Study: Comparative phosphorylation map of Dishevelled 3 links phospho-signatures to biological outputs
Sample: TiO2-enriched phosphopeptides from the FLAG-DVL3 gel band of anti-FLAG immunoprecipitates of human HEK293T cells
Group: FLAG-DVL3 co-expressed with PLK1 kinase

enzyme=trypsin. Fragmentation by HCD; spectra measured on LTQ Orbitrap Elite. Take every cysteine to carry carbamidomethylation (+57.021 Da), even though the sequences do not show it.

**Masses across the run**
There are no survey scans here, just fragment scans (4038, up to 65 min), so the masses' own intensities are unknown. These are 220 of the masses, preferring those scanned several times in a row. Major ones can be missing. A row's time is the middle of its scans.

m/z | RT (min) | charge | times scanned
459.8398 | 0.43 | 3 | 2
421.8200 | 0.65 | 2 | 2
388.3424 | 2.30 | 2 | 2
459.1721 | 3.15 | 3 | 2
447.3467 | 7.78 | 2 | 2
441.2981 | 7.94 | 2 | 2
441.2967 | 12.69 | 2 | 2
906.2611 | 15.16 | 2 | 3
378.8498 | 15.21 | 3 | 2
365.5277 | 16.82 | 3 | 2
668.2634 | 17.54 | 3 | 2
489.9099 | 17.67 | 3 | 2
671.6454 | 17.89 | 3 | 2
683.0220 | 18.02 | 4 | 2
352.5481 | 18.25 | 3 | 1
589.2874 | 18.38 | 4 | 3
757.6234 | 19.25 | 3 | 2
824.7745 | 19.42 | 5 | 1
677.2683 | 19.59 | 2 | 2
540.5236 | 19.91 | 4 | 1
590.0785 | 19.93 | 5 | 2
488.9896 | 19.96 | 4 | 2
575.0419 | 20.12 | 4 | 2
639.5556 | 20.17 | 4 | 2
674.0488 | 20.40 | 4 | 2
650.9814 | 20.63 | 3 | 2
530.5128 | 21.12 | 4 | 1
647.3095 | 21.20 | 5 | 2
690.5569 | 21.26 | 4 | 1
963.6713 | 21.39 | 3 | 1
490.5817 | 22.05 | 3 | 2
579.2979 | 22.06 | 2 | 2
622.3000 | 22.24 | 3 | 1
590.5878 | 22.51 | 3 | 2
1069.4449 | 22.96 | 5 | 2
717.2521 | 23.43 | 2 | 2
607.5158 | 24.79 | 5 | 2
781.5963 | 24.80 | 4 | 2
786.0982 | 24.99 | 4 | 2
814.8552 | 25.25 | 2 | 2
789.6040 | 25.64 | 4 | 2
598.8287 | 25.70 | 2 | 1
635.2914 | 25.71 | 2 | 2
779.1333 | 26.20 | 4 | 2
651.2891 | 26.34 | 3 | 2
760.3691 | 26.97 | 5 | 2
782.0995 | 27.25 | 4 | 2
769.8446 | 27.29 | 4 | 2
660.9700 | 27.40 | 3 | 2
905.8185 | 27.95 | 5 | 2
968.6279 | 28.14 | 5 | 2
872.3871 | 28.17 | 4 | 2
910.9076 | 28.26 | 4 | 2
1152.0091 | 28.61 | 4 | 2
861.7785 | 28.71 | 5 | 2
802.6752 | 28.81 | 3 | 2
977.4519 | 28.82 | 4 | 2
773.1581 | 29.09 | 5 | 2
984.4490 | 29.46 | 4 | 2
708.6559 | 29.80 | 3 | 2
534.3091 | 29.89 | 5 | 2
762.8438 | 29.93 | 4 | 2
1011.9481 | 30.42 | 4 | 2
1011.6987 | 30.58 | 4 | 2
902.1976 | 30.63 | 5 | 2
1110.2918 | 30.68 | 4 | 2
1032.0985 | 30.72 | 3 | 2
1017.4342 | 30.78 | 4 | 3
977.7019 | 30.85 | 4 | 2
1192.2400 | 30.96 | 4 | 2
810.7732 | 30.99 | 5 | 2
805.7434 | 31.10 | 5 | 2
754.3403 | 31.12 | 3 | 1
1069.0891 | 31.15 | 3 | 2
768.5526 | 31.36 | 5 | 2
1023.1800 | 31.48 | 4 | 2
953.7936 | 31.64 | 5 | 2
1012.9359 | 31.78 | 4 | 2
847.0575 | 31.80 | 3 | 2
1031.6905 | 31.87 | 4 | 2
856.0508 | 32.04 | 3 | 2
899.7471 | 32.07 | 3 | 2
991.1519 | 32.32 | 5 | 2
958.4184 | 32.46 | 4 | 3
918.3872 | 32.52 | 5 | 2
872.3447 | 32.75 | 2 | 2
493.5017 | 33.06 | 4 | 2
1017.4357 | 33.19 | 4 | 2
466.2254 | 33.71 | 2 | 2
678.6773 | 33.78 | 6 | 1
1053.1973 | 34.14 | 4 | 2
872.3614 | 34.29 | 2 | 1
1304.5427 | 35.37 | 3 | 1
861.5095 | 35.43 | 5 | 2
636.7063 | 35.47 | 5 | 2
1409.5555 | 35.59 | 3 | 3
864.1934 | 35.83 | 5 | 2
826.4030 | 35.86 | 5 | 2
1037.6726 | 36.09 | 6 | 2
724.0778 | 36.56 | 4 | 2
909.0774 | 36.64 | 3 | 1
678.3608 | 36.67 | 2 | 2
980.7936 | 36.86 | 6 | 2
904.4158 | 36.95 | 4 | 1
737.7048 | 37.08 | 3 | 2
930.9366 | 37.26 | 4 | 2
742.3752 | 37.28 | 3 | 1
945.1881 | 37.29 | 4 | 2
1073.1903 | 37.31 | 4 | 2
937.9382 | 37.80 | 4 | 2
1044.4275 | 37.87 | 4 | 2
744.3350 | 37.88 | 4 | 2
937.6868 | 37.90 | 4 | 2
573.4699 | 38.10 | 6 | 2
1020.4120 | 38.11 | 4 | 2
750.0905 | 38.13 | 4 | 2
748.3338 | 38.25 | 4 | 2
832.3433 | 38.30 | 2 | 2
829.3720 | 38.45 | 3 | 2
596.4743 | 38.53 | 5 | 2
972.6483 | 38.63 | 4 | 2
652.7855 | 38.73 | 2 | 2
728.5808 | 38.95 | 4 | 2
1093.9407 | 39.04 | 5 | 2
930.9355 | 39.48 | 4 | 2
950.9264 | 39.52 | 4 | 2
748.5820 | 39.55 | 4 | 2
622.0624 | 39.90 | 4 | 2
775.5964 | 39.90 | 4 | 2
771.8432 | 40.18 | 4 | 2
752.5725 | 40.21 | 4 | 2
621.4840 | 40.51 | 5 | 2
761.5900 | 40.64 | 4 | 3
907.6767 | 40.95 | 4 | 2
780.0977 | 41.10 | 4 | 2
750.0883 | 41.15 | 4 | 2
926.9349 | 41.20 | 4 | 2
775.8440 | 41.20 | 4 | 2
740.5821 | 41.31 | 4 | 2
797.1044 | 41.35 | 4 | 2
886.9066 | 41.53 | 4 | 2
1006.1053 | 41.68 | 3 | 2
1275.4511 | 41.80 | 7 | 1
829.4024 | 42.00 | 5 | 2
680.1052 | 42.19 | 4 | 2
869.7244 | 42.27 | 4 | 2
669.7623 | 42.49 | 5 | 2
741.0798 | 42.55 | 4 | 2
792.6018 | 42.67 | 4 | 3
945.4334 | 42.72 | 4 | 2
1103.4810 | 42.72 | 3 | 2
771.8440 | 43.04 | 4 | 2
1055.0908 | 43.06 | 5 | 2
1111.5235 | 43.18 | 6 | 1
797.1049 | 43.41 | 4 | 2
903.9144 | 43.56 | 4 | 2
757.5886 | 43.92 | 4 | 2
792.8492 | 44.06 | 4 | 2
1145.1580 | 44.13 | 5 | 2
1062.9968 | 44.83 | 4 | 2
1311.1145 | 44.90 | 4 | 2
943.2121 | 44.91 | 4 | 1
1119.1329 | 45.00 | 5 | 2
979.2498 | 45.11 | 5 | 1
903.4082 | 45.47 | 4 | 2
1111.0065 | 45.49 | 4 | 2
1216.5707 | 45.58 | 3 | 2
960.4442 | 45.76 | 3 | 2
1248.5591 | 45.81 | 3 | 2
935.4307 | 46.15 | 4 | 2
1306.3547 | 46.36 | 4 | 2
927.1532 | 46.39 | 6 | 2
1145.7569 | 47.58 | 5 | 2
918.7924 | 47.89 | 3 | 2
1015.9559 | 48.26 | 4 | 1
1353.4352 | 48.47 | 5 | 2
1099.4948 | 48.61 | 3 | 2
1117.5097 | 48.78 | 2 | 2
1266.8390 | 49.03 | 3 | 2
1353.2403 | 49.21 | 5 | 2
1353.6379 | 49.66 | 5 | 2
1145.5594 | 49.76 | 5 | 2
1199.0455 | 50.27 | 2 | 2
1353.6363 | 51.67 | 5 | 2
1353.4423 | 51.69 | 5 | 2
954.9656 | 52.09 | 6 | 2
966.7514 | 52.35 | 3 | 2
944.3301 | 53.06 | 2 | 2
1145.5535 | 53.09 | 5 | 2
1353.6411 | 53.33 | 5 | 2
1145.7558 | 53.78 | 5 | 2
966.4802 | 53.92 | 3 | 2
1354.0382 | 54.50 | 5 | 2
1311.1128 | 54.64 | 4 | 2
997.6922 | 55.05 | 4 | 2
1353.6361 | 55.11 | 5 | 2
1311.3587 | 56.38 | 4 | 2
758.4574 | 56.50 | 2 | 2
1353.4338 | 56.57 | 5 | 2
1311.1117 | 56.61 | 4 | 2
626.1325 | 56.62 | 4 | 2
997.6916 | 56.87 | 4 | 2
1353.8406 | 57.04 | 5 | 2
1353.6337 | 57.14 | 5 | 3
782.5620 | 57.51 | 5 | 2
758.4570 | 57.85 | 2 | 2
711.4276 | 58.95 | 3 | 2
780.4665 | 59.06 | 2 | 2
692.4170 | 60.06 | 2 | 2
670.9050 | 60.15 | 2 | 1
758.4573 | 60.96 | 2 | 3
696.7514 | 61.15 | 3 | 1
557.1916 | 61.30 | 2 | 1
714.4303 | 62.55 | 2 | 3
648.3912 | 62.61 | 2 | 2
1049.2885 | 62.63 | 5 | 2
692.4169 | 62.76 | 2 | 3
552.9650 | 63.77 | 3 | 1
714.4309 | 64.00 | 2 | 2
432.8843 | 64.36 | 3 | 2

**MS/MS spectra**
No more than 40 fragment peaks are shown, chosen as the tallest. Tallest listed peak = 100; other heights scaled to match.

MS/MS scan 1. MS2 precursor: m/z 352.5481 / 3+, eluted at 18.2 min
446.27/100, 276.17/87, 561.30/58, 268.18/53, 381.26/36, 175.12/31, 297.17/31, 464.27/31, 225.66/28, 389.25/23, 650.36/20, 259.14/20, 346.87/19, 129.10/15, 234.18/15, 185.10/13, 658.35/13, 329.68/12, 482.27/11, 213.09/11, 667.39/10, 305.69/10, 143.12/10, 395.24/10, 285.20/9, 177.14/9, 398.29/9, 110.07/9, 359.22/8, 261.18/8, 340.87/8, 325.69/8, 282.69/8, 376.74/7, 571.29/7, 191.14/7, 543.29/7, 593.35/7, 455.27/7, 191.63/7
What each peak is: y(1) +R = 175.12; y(2) +T = 276.17; y(3) +L = 389.25; y(4) +G = 446.27; y(5) +D = 561.30; y(6) +P = 658.35; y(6) 2+ = 329.68; y(8) 2+ +RL = 464.27; b(2) +KR = 285.20; b(3) +L = 398.29; b(5) 2+ +PD = 305.69; b(6) +G = 667.39; y(2)-NH3 = 259.14; y(5)-H2O = 543.29; y(8)-H2O 2+ = 455.27; b(2)-NH3 = 268.18; b(3)-NH3 = 381.26; b(3)-NH3 2+ = 191.14; b(5)-NH3 = 593.35; b(5)-NH3 2+ = 297.17; b(6)-NH3 = 650.36; b(6)-NH3 2+ = 325.69; prec-NH3 3+ = 346.87; internal-PD = 213.09; internal-RLPD = 482.27
Likeliest peptide: KRLPDGLTR - secure, 99%

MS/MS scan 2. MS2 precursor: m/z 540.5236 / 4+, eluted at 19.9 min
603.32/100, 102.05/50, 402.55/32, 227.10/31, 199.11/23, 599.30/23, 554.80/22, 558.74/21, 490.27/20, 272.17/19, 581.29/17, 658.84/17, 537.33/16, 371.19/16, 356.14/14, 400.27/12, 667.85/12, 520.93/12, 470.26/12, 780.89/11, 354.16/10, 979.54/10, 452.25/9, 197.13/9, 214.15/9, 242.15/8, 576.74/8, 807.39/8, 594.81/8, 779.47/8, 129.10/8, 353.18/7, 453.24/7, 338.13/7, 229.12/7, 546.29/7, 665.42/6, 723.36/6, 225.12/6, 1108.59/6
What each peak is: y(2) +PR = 272.17; y(3) +K = 400.27; y(4) +H = 537.33; y(5) +K = 665.42; y(6) +N = 779.47; y(8) +AE = 979.54; y(8) 2+ = 490.27; y(9) +E = 1108.59; y(9) 2+ = 554.80; y(10) 2+ +P = 603.32; y(10) 3+ = 402.55; y(11) 2+ +E = 667.85; y(13) 2+ +PE = 780.89; y(13) 3+ = 520.93; b(2) +QL = 242.15; b(3) +E = 371.19; b(4) +V = 470.26; b(5) +E = 599.30; y(10)-NH3 2+ = 594.81; y(11)-H2O 2+ = 658.84; y(12)-H2O 2+ = 723.36; b(2)-NH3 = 225.12; b(3)-H2O = 353.18; b(3)-NH3 = 354.16; b(4)-H2O = 452.25; b(4)-NH3 = 453.24; b(5)-H2O = 581.29; b(7)-H2O = 807.39; a(2) = 214.15; internal-EP-CO = 199.11; internal-EP = 227.10; internal-EV = 229.12; internal-EPE-H2O = 338.13; internal-EPE = 356.14; E immonium = 102.05
Likeliest peptide: QLEVEPEEPEAENKHKPR - secure, 99%

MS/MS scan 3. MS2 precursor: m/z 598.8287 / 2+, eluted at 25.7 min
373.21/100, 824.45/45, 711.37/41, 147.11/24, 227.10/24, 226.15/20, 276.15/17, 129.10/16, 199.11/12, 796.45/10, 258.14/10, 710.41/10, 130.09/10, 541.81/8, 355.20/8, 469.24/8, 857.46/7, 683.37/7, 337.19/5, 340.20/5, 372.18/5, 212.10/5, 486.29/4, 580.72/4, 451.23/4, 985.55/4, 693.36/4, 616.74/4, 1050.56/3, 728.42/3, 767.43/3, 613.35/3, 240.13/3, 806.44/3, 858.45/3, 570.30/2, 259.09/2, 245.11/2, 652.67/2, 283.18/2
What each peak is: y(1) +K = 147.11; y(2) +E = 276.15; y(3) +P = 373.21; y(4) +I = 486.29; y(6) +EL = 728.42; y(7) +E = 857.46; y(8) +K = 985.55; y(9) 2+ +P = 541.81; b(3) +GGP = 212.10; b(4) +K = 340.20; b(5) +E = 469.24; b(7) +EL = 711.37; b(8) +I = 824.45; y(1)-H2O = 129.10; y(1)-NH3 = 130.09; y(2)-H2O = 258.14; y(3)-H2O = 355.20; y(6)-H2O = 710.41; b(5)-H2O = 451.23; b(7)-H2O = 693.36; b(8)-H2O = 806.44; a(7) = 683.37; a(8) = 796.45; internal-PE-CO = 199.11; internal-PK = 226.15; internal-PE = 227.10; internal-EE = 259.09; internal-GPK = 283.18; internal-EEL = 372.18
Likeliest peptide: GGPKEELIPEK - secure, 99%

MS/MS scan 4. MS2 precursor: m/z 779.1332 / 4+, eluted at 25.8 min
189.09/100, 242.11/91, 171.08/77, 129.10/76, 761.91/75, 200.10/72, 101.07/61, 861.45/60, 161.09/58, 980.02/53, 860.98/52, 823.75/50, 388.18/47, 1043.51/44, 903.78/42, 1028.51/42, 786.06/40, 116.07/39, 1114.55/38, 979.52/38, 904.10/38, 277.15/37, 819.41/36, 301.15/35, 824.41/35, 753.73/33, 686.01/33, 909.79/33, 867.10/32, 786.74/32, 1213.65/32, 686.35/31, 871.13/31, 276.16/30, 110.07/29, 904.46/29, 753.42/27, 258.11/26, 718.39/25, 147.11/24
What each peak is: y(1) +K = 147.11; y(2) +E = 276.16; y(7) = 819.41; y(9) +SH = 1043.51; y(10) +A = 1114.55; y(14) 2+ = 761.91; y(19) 2+ = 1028.51; y(19) 3+ = 686.01; y(22) 3+ +DGK = 786.06; y(23) 3+ +L = 823.75; b(2) +ST = 189.09; b(4) +AQ = 388.18; b(26) 3+ = 903.78; y(1)-H2O = 129.10; y(19)-H3PO4 2+ = 979.52; b(2)-H2O = 171.08; b(3)-H2O = 242.11; a(2) = 161.09; internal-AQ = 200.10; internal-QE = 258.11; internal-TAQ = 301.15; Q immonium = 101.07; H immonium = 110.07; y(19)-H3PO4 2+ M+1 = 980.02
Likeliest peptide: STAQQELDGKPAS(ph)PTPVIVASHTANKEEK - probable, 85%; else STAQQELDGKPASPT(ph)PVIVASHTANKEEK - outside chance, 5%
The fragments leave the site open.

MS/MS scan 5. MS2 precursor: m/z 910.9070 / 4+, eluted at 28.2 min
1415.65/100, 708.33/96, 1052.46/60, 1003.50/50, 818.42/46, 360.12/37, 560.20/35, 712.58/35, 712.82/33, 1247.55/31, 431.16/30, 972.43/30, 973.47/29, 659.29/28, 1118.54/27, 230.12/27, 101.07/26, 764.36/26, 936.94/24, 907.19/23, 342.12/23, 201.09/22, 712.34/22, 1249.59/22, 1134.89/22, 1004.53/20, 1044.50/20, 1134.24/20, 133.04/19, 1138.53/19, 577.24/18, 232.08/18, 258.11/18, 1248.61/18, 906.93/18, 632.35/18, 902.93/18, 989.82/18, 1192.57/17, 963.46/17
What each peak is: y(5) = 632.35; y(7) +GE = 818.42; y(9) +GQ = 1003.50; y(11) +ED = 1247.55; y(13) +PA = 1415.65; y(13) 2+ = 708.33; y(18) 2+ = 972.43; y(19) 2+ +C = 1052.46; b(2) +QT = 230.12; b(12) 2+ = 712.82; b(3)-NH3 = 360.12; b(4)-NH3 = 431.16; b(5)-NH3 = 560.20; a(1) = 101.07; internal-AE = 201.09; internal-CA = 232.08; internal-EQ = 258.11; C(cam) immonium = 133.04
Likeliest peptide: QTM(ox)AEVFEKEQSICAAEEQPAEDGQGETNKNR - probable, 90%

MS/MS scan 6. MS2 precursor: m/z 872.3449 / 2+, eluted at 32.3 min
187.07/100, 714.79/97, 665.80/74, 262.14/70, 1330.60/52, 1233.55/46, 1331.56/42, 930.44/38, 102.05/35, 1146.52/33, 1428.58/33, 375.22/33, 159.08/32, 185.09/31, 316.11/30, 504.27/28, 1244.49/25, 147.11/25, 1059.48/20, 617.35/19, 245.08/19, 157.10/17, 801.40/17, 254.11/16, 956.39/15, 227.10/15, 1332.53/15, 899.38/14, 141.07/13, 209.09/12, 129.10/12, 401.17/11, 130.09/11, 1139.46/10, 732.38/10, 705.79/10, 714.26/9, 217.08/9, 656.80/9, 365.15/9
What each peak is: y(1) +K = 147.11; y(2) +D = 262.14; y(3) +I = 375.22; y(4) +E = 504.27; y(5) +L = 617.35; y(6) +D = 732.38; y(7) +S(ph) = 899.38; y(10) +SEE = 1244.49; y(12) +PS = 1428.58; y(12) 2+ = 714.79; b(2) +AD = 187.07; b(3) +E = 316.11; y(1)-H2O = 129.10; y(1)-NH3 = 130.09; y(7)-H3PO4 = 801.40; y(8)-H3PO4 = 930.44; y(9)-H3PO4 = 1059.48; y(9)-H2O = 1139.46; y(10)-H3PO4 = 1146.52; y(11)-H3PO4 = 1233.55; y(12)-H3PO4 = 1330.60; y(12)-H3PO4 2+ = 665.80; y(12)-H2O 2+ = 705.79; a(2) = 159.08; internal-PS-CO = 157.10; internal-PS = 185.09; internal-EP-H2O = 209.09; internal-SE = 217.08; internal-EP = 227.10; internal-DE = 245.08; internal-EPSS = 401.17; E immonium = 102.05
Likeliest peptide: ADEPSSEES(ph)DLEIDK - secure, 99%

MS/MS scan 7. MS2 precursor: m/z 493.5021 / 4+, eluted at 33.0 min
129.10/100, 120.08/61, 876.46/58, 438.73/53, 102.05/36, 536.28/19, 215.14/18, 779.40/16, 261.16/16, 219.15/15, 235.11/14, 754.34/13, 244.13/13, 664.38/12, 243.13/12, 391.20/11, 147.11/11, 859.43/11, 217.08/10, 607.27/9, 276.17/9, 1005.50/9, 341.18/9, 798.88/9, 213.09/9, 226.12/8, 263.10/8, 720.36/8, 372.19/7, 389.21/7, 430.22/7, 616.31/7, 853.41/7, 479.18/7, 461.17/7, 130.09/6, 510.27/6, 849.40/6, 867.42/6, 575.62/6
What each peak is: y(1) +K = 147.11; y(2) +N = 261.16; y(3) +Q = 389.21; y(4) +F = 536.28; y(5) +K = 664.38; y(6) +D = 779.40; y(7) +P = 876.46; y(7) 2+ = 438.73; y(8) +E = 1005.50; y(13) 2+ = 798.88; y(14) 3+ +K = 575.62; b(7) = 853.41; y(1)-H2O = 129.10; y(1)-NH3 = 130.09; y(2)-NH3 = 244.13; y(3)-NH3 = 372.19; y(7)-NH3 = 859.43; y(7)-NH3 2+ = 430.22; a(2) = 219.15; internal-PD = 213.09; internal-EL-CO = 215.14; internal-SE = 217.08; internal-FS = 235.11; internal-EL = 243.13; internal-DF = 263.10; internal-FK = 276.17; internal-PDK = 341.18; internal-FKD = 391.20; internal-DFSE = 479.18; internal-PDKFQ = 616.31; E immonium = 102.05; F immonium = 120.08
Likeliest peptide: VFKDFSELEPDKFQNK - secure, 99%

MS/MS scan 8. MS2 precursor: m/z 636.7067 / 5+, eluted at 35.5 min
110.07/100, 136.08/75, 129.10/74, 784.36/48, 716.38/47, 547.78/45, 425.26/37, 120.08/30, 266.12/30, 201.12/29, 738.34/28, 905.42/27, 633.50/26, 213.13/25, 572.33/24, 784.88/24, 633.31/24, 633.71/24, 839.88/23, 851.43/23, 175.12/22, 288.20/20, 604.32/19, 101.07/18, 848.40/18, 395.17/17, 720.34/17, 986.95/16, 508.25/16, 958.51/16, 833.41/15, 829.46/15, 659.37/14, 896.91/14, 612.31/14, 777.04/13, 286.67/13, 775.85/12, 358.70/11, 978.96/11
What each peak is: y(1) +R = 175.12; y(2) +I = 288.20; y(3) +H = 425.26; y(3) 2+ = 213.13; y(4) +F = 572.33; y(4) 2+ = 286.67; y(5) +S = 659.37; y(6) +G = 716.38; y(6) 2+ = 358.70; y(7) +L = 829.46; y(8) +E = 958.51; y(10) 2+ +HQ = 612.31; y(13) 2+ +DDN = 784.36; y(14) 2+ +Q = 848.40; y(15) 2+ +N = 905.42; y(16) 2+ +Y = 986.95; y(19) 3+ +KDL = 777.04; b(2) +HQ = 266.12; b(3) +E = 395.17; b(4) +L = 508.25; b(6) +ET = 738.34; b(7) +L = 851.43; b(9) 2+ +KD = 547.78; b(10) 2+ +L = 604.32; b(16) 2+ = 978.96; y(13)-NH3 2+ = 775.85; y(14)-NH3 2+ = 839.88; y(15)-NH3 2+ = 896.91; b(6)-H2O = 720.34; b(7)-H2O = 833.41; prec-NH3 5+ = 633.31; Q immonium = 101.07; H immonium = 110.07; F immonium = 120.08; Y immonium = 136.08; prec-NH3 5+ M+1 = 633.50; prec-NH3 5+ M+2 = 633.71
Likeliest peptide: HQELETLKDLYNQDDNHQELGSFHIR - secure, 99%

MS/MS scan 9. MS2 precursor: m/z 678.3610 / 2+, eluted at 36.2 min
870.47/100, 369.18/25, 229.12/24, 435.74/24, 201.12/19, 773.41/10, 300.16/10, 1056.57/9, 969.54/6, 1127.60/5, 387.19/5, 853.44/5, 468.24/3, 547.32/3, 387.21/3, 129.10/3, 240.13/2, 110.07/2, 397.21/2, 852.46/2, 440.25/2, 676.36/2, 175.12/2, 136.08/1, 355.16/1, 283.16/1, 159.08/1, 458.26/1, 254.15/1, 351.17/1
What each peak is: y(1) +R = 175.12; y(5) = 547.32; y(6) +E = 676.36; y(7) +P = 773.41; y(7) 2+ = 387.21; y(8) +P = 870.47; y(8) 2+ = 435.74; y(9) +V = 969.54; y(10) +S = 1056.57; y(11) +A = 1127.60; b(2) +DL = 229.12; b(3) +A = 300.16; b(4) +S = 387.19; y(8)-H2O = 852.46; y(8)-NH3 = 853.44; b(4)-H2O = 369.18; b(5)-H2O = 468.24; a(2) = 201.12; internal-AS = 159.08
Likeliest peptide: DLASVPPELTASR - secure, 99%

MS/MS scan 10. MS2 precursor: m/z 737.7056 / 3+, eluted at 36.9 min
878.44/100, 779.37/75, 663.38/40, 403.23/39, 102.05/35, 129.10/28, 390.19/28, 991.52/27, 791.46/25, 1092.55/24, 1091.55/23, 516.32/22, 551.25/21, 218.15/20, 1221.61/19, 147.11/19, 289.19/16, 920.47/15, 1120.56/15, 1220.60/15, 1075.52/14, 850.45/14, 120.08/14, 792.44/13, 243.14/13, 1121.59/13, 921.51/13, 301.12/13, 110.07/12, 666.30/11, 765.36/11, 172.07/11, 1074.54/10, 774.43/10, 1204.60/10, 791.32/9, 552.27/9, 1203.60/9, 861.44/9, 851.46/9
What each peak is: y(1) +K = 147.11; y(2) +A = 218.15; y(3) +A = 289.19; y(4) +N = 403.23; y(5) +I = 516.32; y(6) +F = 663.38; y(7) +Q = 791.46; y(8) +E = 920.47; y(10) +GN = 1091.55; y(11) +E = 1220.60; b(5) = 551.25; b(7) +ID = 779.37; b(7) 2+ = 390.19; b(8) +V = 878.44; b(9) +L = 991.52; b(10) +E = 1120.56; y(1)-H2O = 129.10; b(10)-NH3 2+ = 552.27; a(8) = 850.45; internal-GN = 172.07; internal-LE = 243.14; internal-EGN = 301.12; E immonium = 102.05; H immonium = 110.07; F immonium = 120.08; y(10) M+1 = 1092.55; y(11) M+1 = 1221.61
Likeliest peptide: LGEHNIDVLEGNEQFINAAK - secure, 99%

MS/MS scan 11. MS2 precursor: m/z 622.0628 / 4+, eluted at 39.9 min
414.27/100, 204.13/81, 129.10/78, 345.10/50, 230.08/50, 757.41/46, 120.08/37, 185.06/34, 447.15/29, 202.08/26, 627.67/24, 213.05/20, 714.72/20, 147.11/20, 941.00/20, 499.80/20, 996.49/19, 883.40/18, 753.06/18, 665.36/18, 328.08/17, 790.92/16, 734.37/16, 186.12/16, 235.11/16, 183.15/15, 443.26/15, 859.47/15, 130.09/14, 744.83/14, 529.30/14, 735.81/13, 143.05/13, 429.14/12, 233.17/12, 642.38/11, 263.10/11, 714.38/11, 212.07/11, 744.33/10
What each peak is: y(1) +K = 147.11; y(2) +G = 204.13; y(4) +PI = 414.27; y(5) +D = 529.30; y(6) +L = 642.38; y(7) +D = 757.41; y(8) 2+ +K = 443.26; y(9) 2+ +L = 499.80; y(15) 2+ = 859.47; y(16) 2+ +Y = 941.00; y(16) 3+ = 627.67; y(17) 3+ +I = 665.36; y(18) 3+ +F = 714.38; b(2) +DN = 230.08; b(3) +D = 345.10; b(12) 2+ = 744.33; y(1)-H2O = 129.10; y(1)-NH3 = 130.09; y(2)-H2O = 186.12; b(2)-H2O = 212.07; b(2)-NH3 = 213.05; b(3)-NH3 = 328.08; b(12)-NH3 2+ = 735.81; a(2) = 202.08; internal-DF-CO = 235.11; internal-DF = 263.10; F immonium = 120.08; y(18) 3+ M+1 = 714.72; b(12) 2+ M+1 = 744.83
Likeliest peptide: DNDFIYHDRVPDLKDLDPIGK - secure, 99%

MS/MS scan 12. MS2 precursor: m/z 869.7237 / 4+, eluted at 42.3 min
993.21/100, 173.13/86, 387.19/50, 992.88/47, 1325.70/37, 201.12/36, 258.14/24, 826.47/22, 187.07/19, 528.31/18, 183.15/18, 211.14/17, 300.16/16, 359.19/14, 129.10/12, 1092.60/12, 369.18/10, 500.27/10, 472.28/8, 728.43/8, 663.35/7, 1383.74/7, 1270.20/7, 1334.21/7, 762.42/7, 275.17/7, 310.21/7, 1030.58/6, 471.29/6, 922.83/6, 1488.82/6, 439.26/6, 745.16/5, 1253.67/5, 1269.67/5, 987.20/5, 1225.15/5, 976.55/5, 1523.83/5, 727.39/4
What each peak is: y(2) +QK = 275.17; y(4) +PV = 471.29; y(5) +G = 528.31; y(7) +TV = 728.43; y(12) = 1325.70; y(12) 2+ = 663.35; y(13) 2+ +K = 727.39; y(24) 2+ = 1334.21; y(25) 2+ +V = 1383.74; y(25) 3+ = 922.83; y(27) 2+ +PI = 1488.82; y(27) 3+ = 992.88; y(28) 3+ +I = 1030.58; y(30) 3+ +GE = 1092.60; b(2) +SL = 201.12; b(3) +G = 258.14; b(4) +E = 387.19; b(5) +I = 500.27; b(23) 2+ = 1253.67; y(1)-H2O = 129.10; b(4)-H2O = 369.18; a(2) = 173.13; a(4) = 359.19; a(5) = 472.28; internal-IP-CO = 183.15; internal-GE = 187.07; internal-IP = 211.14; internal-LGE = 300.16; internal-PIV = 310.21; internal-PIVE = 439.26; y(27) 3+ M+1 = 993.21
Likeliest peptide: SLGEIPIVESEIKKEAGELKPEEEITVGPVQK - probable, 90%

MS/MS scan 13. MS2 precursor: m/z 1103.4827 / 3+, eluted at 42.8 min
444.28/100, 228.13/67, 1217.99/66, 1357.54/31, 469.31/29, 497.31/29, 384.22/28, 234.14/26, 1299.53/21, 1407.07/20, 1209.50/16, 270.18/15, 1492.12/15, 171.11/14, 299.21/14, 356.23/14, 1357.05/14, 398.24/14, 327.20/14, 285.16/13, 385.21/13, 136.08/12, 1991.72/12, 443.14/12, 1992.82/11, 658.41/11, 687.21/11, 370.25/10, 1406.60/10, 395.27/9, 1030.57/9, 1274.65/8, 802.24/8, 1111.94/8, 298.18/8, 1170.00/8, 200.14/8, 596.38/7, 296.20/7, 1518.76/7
What each peak is: y(2) +SK = 234.14; y(4) +PL = 444.28; y(6) +TL = 658.41; y(9) +KED = 1030.57; y(11) +ED = 1274.65; y(17) = 1992.82; y(19) 2+ +DD = 1111.94; y(21) 2+ +PD = 1217.99; y(22) 2+ +Y = 1299.53; y(23) 2+ +D = 1357.05; b(3) +GGL = 228.13; b(4) +V = 327.20; b(5) +G = 384.22; b(6) +L = 497.31; b(7) +V = 596.38; y(5)-H2O 2+ = 270.18; y(21)-NH3 2+ = 1209.50; a(3) = 200.14; a(4) = 299.21; a(5) = 356.23; a(6) = 469.31; internal-GL = 171.11; internal-PLS = 298.18; internal-GLVD = 385.21; internal-PDDD = 443.14; internal-PDDDED = 687.21; Y immonium = 136.08
Likeliest peptide: GGLVGLVDYPDDDEDDDEDEDKEDTLPLSK - probable, 90%

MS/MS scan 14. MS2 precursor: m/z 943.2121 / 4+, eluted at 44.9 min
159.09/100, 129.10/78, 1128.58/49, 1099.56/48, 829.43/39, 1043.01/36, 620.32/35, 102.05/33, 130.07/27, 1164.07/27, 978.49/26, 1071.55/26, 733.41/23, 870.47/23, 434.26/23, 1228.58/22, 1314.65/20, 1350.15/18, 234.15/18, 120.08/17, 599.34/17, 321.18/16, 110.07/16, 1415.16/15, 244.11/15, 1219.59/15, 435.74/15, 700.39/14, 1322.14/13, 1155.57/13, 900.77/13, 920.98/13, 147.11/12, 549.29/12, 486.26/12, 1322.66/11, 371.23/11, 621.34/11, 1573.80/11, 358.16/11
What each peak is: y(1) +K = 147.11; y(2) +S = 234.15; y(3) +S = 321.18; y(4) +L = 434.26; y(5) +D = 549.29; y(6) +A = 620.32; y(7) +I = 733.41; y(8) +H = 870.47; y(8) 2+ = 435.74; y(10) +TQ = 1099.56; y(16) 2+ = 920.98; y(17) 2+ +D = 978.49; y(18) 2+ +E = 1043.01; y(20) 2+ +EL = 1164.07; y(21) 2+ +E = 1228.58; y(23) 2+ +GW = 1350.15; b(3) +KIE = 371.23; b(4) +D = 486.26; b(5) +L = 599.34; b(6) +T = 700.39; b(7) +E = 829.43; b(9) +LE = 1071.55; b(10) +G = 1128.58; b(11) +W = 1314.65; y(1)-H2O = 129.10; y(20)-NH3 2+ = 1155.57; y(21)-H2O 2+ = 1219.59; internal-GW = 244.11; internal-IED = 358.16; E immonium = 102.05; H immonium = 110.07; W immonium = 159.09
Likeliest peptide: KIEDLTELEGWEELEDNEKEQITQHIADLSSK - secure, 99%

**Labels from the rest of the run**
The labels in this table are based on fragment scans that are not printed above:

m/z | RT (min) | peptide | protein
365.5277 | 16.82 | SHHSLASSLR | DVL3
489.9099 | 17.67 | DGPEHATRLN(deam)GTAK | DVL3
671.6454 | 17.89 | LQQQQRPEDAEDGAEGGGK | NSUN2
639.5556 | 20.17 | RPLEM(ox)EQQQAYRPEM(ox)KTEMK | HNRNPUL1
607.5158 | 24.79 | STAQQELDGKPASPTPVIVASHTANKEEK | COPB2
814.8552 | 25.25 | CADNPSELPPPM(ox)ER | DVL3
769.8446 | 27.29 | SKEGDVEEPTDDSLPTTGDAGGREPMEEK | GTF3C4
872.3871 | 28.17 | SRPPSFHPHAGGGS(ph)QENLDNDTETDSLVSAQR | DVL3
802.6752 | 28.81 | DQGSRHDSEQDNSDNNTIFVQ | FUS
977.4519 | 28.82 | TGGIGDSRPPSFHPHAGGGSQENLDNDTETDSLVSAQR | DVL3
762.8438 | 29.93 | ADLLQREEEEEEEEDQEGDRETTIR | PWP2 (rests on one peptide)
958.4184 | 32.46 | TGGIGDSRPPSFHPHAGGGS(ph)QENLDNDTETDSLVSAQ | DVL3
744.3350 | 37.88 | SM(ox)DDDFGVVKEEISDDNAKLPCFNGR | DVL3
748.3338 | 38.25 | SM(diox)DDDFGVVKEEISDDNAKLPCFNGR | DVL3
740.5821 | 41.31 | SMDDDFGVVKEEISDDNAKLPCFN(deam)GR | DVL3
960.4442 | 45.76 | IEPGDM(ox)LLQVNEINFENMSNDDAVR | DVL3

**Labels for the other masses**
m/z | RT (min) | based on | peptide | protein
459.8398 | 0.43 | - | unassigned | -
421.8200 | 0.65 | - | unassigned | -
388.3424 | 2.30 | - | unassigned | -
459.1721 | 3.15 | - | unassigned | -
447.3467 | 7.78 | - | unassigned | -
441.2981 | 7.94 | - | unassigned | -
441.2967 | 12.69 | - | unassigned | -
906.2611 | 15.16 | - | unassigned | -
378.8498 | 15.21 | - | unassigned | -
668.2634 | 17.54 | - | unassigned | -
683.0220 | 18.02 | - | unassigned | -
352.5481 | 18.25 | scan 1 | KRLPDGLTR | MCM5
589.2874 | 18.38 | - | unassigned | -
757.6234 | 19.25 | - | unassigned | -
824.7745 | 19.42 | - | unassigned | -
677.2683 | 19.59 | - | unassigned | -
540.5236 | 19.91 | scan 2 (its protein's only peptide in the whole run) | QLEVEPEEPEAENKHKPR | LONP1 (rests on one peptide)
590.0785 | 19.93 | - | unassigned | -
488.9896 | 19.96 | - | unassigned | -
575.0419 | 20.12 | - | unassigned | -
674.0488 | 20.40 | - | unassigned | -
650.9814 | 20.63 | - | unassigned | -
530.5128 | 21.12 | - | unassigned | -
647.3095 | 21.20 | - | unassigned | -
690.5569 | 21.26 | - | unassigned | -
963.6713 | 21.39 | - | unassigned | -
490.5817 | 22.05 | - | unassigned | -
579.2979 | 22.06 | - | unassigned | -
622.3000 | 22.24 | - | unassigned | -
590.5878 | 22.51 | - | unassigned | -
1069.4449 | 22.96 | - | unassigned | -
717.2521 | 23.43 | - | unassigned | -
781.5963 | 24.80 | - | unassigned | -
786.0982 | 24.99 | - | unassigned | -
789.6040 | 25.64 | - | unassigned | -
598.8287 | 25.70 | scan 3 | GGPKEELIPEK | NAA15
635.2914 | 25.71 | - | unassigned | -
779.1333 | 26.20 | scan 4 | STAQQELDGKPAS(ph)PTPVIVASHTANKEEK (site uncertain) | COPB2
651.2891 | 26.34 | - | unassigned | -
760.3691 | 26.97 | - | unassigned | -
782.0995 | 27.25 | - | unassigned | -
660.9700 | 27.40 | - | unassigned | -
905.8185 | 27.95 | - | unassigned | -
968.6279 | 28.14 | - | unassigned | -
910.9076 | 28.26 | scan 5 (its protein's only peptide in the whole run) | QTM(ox)AEVFEKEQSICAAEEQPAEDGQGETNKNR | SEC63 (rests on one peptide)
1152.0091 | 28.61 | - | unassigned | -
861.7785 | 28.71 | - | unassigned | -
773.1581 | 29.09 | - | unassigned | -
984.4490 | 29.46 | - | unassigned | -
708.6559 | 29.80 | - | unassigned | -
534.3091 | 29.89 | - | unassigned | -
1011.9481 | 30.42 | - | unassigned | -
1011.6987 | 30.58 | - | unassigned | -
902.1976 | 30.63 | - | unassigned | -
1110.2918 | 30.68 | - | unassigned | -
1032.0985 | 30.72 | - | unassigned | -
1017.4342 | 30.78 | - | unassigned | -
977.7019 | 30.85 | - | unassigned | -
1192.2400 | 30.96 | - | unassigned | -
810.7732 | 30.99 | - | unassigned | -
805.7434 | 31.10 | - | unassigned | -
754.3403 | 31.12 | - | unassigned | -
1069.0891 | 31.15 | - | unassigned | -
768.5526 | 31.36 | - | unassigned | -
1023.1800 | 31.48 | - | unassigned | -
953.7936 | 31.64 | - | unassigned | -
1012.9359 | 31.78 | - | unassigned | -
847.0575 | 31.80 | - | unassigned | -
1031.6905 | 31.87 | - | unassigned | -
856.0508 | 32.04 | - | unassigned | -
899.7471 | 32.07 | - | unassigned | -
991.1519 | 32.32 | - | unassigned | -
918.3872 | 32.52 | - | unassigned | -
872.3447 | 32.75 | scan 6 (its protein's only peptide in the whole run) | ADEPSSEES(ph)DLEIDK | ST13P4 (or a close relative) (rests on one peptide)
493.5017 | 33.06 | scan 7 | VFKDFSELEPDKFQNK | PYGL
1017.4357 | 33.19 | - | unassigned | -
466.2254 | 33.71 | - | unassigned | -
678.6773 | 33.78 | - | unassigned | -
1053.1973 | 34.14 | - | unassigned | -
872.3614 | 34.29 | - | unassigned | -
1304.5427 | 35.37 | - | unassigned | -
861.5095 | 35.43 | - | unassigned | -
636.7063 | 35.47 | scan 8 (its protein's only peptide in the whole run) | HQELETLKDLYNQDDNHQELGSFHIR | VPS16 (rests on one peptide)
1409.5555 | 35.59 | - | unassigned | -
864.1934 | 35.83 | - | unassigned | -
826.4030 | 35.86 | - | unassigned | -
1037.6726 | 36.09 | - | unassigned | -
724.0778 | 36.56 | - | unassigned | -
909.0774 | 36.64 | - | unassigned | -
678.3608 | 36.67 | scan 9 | DLASVPPELTASR | DVL3
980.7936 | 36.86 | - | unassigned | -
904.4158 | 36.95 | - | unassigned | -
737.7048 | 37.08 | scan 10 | LGEHNIDVLEGNEQFINAAK | Trypsin (P00761) of Sus scrofa, a contaminant
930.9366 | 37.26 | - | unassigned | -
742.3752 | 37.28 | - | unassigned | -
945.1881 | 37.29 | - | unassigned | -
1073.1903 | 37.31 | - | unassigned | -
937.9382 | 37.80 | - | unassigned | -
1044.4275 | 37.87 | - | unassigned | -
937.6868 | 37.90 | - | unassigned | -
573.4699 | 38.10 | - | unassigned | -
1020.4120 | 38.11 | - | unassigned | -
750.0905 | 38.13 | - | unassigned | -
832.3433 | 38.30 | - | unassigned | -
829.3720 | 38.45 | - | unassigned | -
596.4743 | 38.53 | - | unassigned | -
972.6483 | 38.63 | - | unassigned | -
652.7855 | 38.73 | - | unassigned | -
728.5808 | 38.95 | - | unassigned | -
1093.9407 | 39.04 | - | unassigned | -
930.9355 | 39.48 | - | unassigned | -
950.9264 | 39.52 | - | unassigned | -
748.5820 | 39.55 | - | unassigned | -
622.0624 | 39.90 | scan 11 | DNDFIYHDRVPDLKDLDPIGK | PDCD6IP
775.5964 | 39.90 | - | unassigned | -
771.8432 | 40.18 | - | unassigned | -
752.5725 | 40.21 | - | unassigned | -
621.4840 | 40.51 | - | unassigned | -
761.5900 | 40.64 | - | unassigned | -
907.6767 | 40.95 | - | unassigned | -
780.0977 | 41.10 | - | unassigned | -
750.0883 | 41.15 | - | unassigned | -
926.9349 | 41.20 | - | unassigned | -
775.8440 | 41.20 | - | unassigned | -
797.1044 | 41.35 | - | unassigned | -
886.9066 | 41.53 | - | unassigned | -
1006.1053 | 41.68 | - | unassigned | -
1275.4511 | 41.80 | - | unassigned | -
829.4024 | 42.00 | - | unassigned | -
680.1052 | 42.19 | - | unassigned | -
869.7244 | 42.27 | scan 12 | SLGEIPIVESEIKKEAGELKPEEEITVGPVQK | COPB1
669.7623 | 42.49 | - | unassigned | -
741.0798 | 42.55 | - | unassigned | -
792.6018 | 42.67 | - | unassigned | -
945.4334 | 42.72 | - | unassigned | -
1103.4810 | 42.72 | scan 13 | GGLVGLVDYPDDDEDDDEDEDKEDTLPLSK | PPP4R3A
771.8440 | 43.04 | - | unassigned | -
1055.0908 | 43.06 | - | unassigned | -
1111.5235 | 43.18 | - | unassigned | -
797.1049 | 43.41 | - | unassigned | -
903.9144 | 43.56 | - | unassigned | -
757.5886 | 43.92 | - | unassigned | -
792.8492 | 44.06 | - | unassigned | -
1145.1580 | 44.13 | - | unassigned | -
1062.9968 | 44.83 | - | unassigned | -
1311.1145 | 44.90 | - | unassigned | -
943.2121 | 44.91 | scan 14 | KIEDLTELEGWEELEDNEKEQITQHIADLSSK | LIG3
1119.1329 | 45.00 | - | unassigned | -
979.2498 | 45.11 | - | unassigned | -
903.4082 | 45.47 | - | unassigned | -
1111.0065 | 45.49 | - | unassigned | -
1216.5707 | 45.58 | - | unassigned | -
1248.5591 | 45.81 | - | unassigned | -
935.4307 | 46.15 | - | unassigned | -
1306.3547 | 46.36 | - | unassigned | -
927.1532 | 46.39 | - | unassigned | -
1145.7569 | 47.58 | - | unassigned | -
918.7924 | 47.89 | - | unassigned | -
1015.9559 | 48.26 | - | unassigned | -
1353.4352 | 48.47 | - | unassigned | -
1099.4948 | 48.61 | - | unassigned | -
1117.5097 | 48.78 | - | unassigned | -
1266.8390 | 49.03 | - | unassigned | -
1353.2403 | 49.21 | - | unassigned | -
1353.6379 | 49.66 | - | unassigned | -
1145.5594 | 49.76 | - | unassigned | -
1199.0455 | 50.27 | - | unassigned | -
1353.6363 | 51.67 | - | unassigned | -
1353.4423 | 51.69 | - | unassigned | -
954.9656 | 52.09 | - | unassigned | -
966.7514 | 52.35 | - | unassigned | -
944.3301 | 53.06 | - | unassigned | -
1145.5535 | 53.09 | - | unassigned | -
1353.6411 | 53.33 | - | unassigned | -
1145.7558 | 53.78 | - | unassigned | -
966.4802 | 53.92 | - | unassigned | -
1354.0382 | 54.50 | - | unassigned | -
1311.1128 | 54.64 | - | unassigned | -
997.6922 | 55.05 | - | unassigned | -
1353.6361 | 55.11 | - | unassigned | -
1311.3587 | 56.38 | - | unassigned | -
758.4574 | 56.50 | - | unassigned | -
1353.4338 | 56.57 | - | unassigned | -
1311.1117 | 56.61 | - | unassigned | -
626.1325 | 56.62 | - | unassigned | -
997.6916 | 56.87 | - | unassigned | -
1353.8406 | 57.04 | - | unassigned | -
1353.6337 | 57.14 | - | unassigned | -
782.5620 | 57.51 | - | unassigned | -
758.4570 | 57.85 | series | likely an ethoxylated polymer, one of a series 44.026 Da apart in neutral mass | -
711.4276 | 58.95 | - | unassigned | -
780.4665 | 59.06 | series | likely an ethoxylated polymer, one of a series 44.026 Da apart in neutral mass | -
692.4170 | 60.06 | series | likely an ethoxylated polymer, one of a series 44.026 Da apart in neutral mass | -
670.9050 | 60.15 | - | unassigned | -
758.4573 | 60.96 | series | likely an ethoxylated polymer, one of a series 44.026 Da apart in neutral mass | -
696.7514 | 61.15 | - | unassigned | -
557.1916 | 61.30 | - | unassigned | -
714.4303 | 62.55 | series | likely an ethoxylated polymer, one of a series 44.026 Da apart in neutral mass | -
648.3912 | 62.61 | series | likely an ethoxylated polymer, one of a series 44.026 Da apart in neutral mass | -
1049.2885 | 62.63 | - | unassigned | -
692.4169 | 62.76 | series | likely an ethoxylated polymer, one of a series 44.026 Da apart in neutral mass | -
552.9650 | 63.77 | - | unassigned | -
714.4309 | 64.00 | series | likely an ethoxylated polymer, one of a series 44.026 Da apart in neutral mass | -
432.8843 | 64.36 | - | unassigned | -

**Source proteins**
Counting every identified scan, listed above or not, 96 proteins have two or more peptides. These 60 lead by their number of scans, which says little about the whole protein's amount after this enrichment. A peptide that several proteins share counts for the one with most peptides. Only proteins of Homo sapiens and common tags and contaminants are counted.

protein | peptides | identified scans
Segment polarity protein dishevelled homolog DVL-3 (DVL3, Q92997) | 66 | 146
Heat shock protein HSP 90-beta (HSP90AB1, P08238) | 29 | 32
Heterogeneous nuclear ribonucleoprotein U-like protein 1 (HNRNPUL1, Q9BUJ2) | 22 | 27
Nucleolar RNA helicase 2 (DDX21, Q9NR30) | 13 | 16
RNA cytosine C(5)-methyltransferase NSUN2 (NSUN2, Q08J23) | 9 | 14
RNA-binding protein EWS (EWSR1, Q01844) | 8 | 14
Endoplasmin (HSP90B1, P14625) | 8 | 11
Keratin, type II cytoskeletal 1 (KRT1, P04264), a common contaminant | 10 | 10
DNA replication licensing factor MCM5 (MCM5, P33992) | 10 | 10
Heat shock protein HSP 90-alpha (HSP90AA1, P07900) | 9 | 10
Keratin, type I cytoskeletal 9 (KRT9, P35527), a common contaminant | 9 | 10
X-ray repair cross-complementing protein 5 (XRCC5, P13010) | 8 | 10
Cell division cycle 5-like protein (CDC5L, Q99459) | 9 | 9
RNA-binding protein FUS (FUS, P35637) | 9 | 9
Nucleolin (NCL, P19338) | 9 | 9
DNA replication licensing factor MCM3 (MCM3, P25205) | 6 | 8
N-alpha-acetyltransferase 15, NatA auxiliary subunit (NAA15, Q9BXJ9) | 6 | 7
Segment polarity protein dishevelled homolog DVL-2 (DVL2, O14641) | 5 | 7
26S proteasome non-ATPase regulatory subunit 2 (PSMD2, Q13200) | 5 | 7
Interleukin enhancer-binding factor 3 (ILF3, Q12906) | 6 | 6
Calnexin (CANX, P27824) | 5 | 6
General transcription factor 3C polypeptide 3 (GTF3C3, Q9Y5Q9) | 5 | 6
Keratin, type I cytoskeletal 10 (KRT10, P13645), a common contaminant | 5 | 6
Chymotrypsinogen A (P00766, Bos taurus), a common contaminant | 5 | 6
Coatomer subunit beta' (COPB2, P35606) | 3 | 6
FACT complex subunit SSRP1 (SSRP1, Q08945) | 3 | 6
DNA ligase 3 (LIG3, P49916) | 5 | 5
Albumin (ALB, P02769, Bos taurus), a common contaminant | 5 | 5
Coatomer subunit beta (COPB1, P53618) | 4 | 5
General transcription factor 3C polypeptide 4 (GTF3C4, Q9UKN8) | 2 | 5
DnaJ homolog subfamily C member 10 (DNAJC10, Q8IXB1) | 4 | 4
Coiled-coil domain-containing protein 8 (CCDC8, Q9H0W5) | 4 | 4
Lymphoid-specific helicase (HELLS, Q9NRZ9) | 4 | 4
Zinc phosphodiesterase ELAC protein 2 (ELAC2, Q9BQ52) | 4 | 4
Condensin complex subunit 2 (NCAPH, Q15003) | 4 | 4
General transcription and DNA repair factor IIH helicase/translocase subunit XPB (ERCC3, P19447) | 4 | 4
Eukaryotic translation initiation factor 4 gamma 2 (EIF4G2, P78344) | 4 | 4
DNA replication licensing factor MCM4 (MCM4, P33991) | 4 | 4
Trypsin (P00761, Sus scrofa), a common contaminant | 4 | 4
LIM domain and actin-binding protein 1 (LIMA1, Q9UHB6) | 3 | 4
SRSF protein kinase 1 (SRPK1, Q96SB4) | 3 | 4
Elongation factor 2 (EEF2, P13639) | 3 | 4
Glycogen phosphorylase, liver form (PYGL, P06737) | 3 | 4
Nucleolar complex protein 2 homolog (NOC2L, Q9Y3T9) | 2 | 4
Cold shock domain-containing protein E1 (CSDE1, O75534) | 3 | 3
Cleavage and polyadenylation specificity factor subunit 2 (CPSF2, Q9P2I0) | 3 | 3
Neutral alpha-glucosidase AB (GANAB, Q14697) | 3 | 3
Transducin-like enhancer protein 3 (TLE3, Q04726) | 3 | 3
Albumin (ALB, P02768) | 3 | 3
Nibrin (NBN, O60934) | 3 | 3
Coatomer subunit gamma-1 (COPG1, Q9Y678) | 3 | 3
Nuclear valosin-containing protein-like (NVL, O15381) | 3 | 3
ATP-dependent RNA helicase DDX1 (DDX1, Q92499) | 3 | 3
Pyridoxal-dependent decarboxylase domain-containing protein 1 (PDXDC1, Q6P996) | 3 | 3
Exportin-2 (CSE1L, P55060) | 3 | 3
Keratin, type II cytoskeletal 2 epidermal (KRT2, P35908), a common contaminant | 3 | 3
DNA replication licensing factor MCM6 (MCM6, Q14566) | 3 | 3
Isoform 2 of Phosphatidylinositol 4-kinase beta (PI4KB, Q9UBF8-2) | 3 | 3
Activating signal cointegrator 1 complex subunit 2 (ASCC2, Q9H1I8) | 2 | 3
Serine/arginine repetitive matrix protein 2 (SRRM2, Q9UQ35) | 2 | 3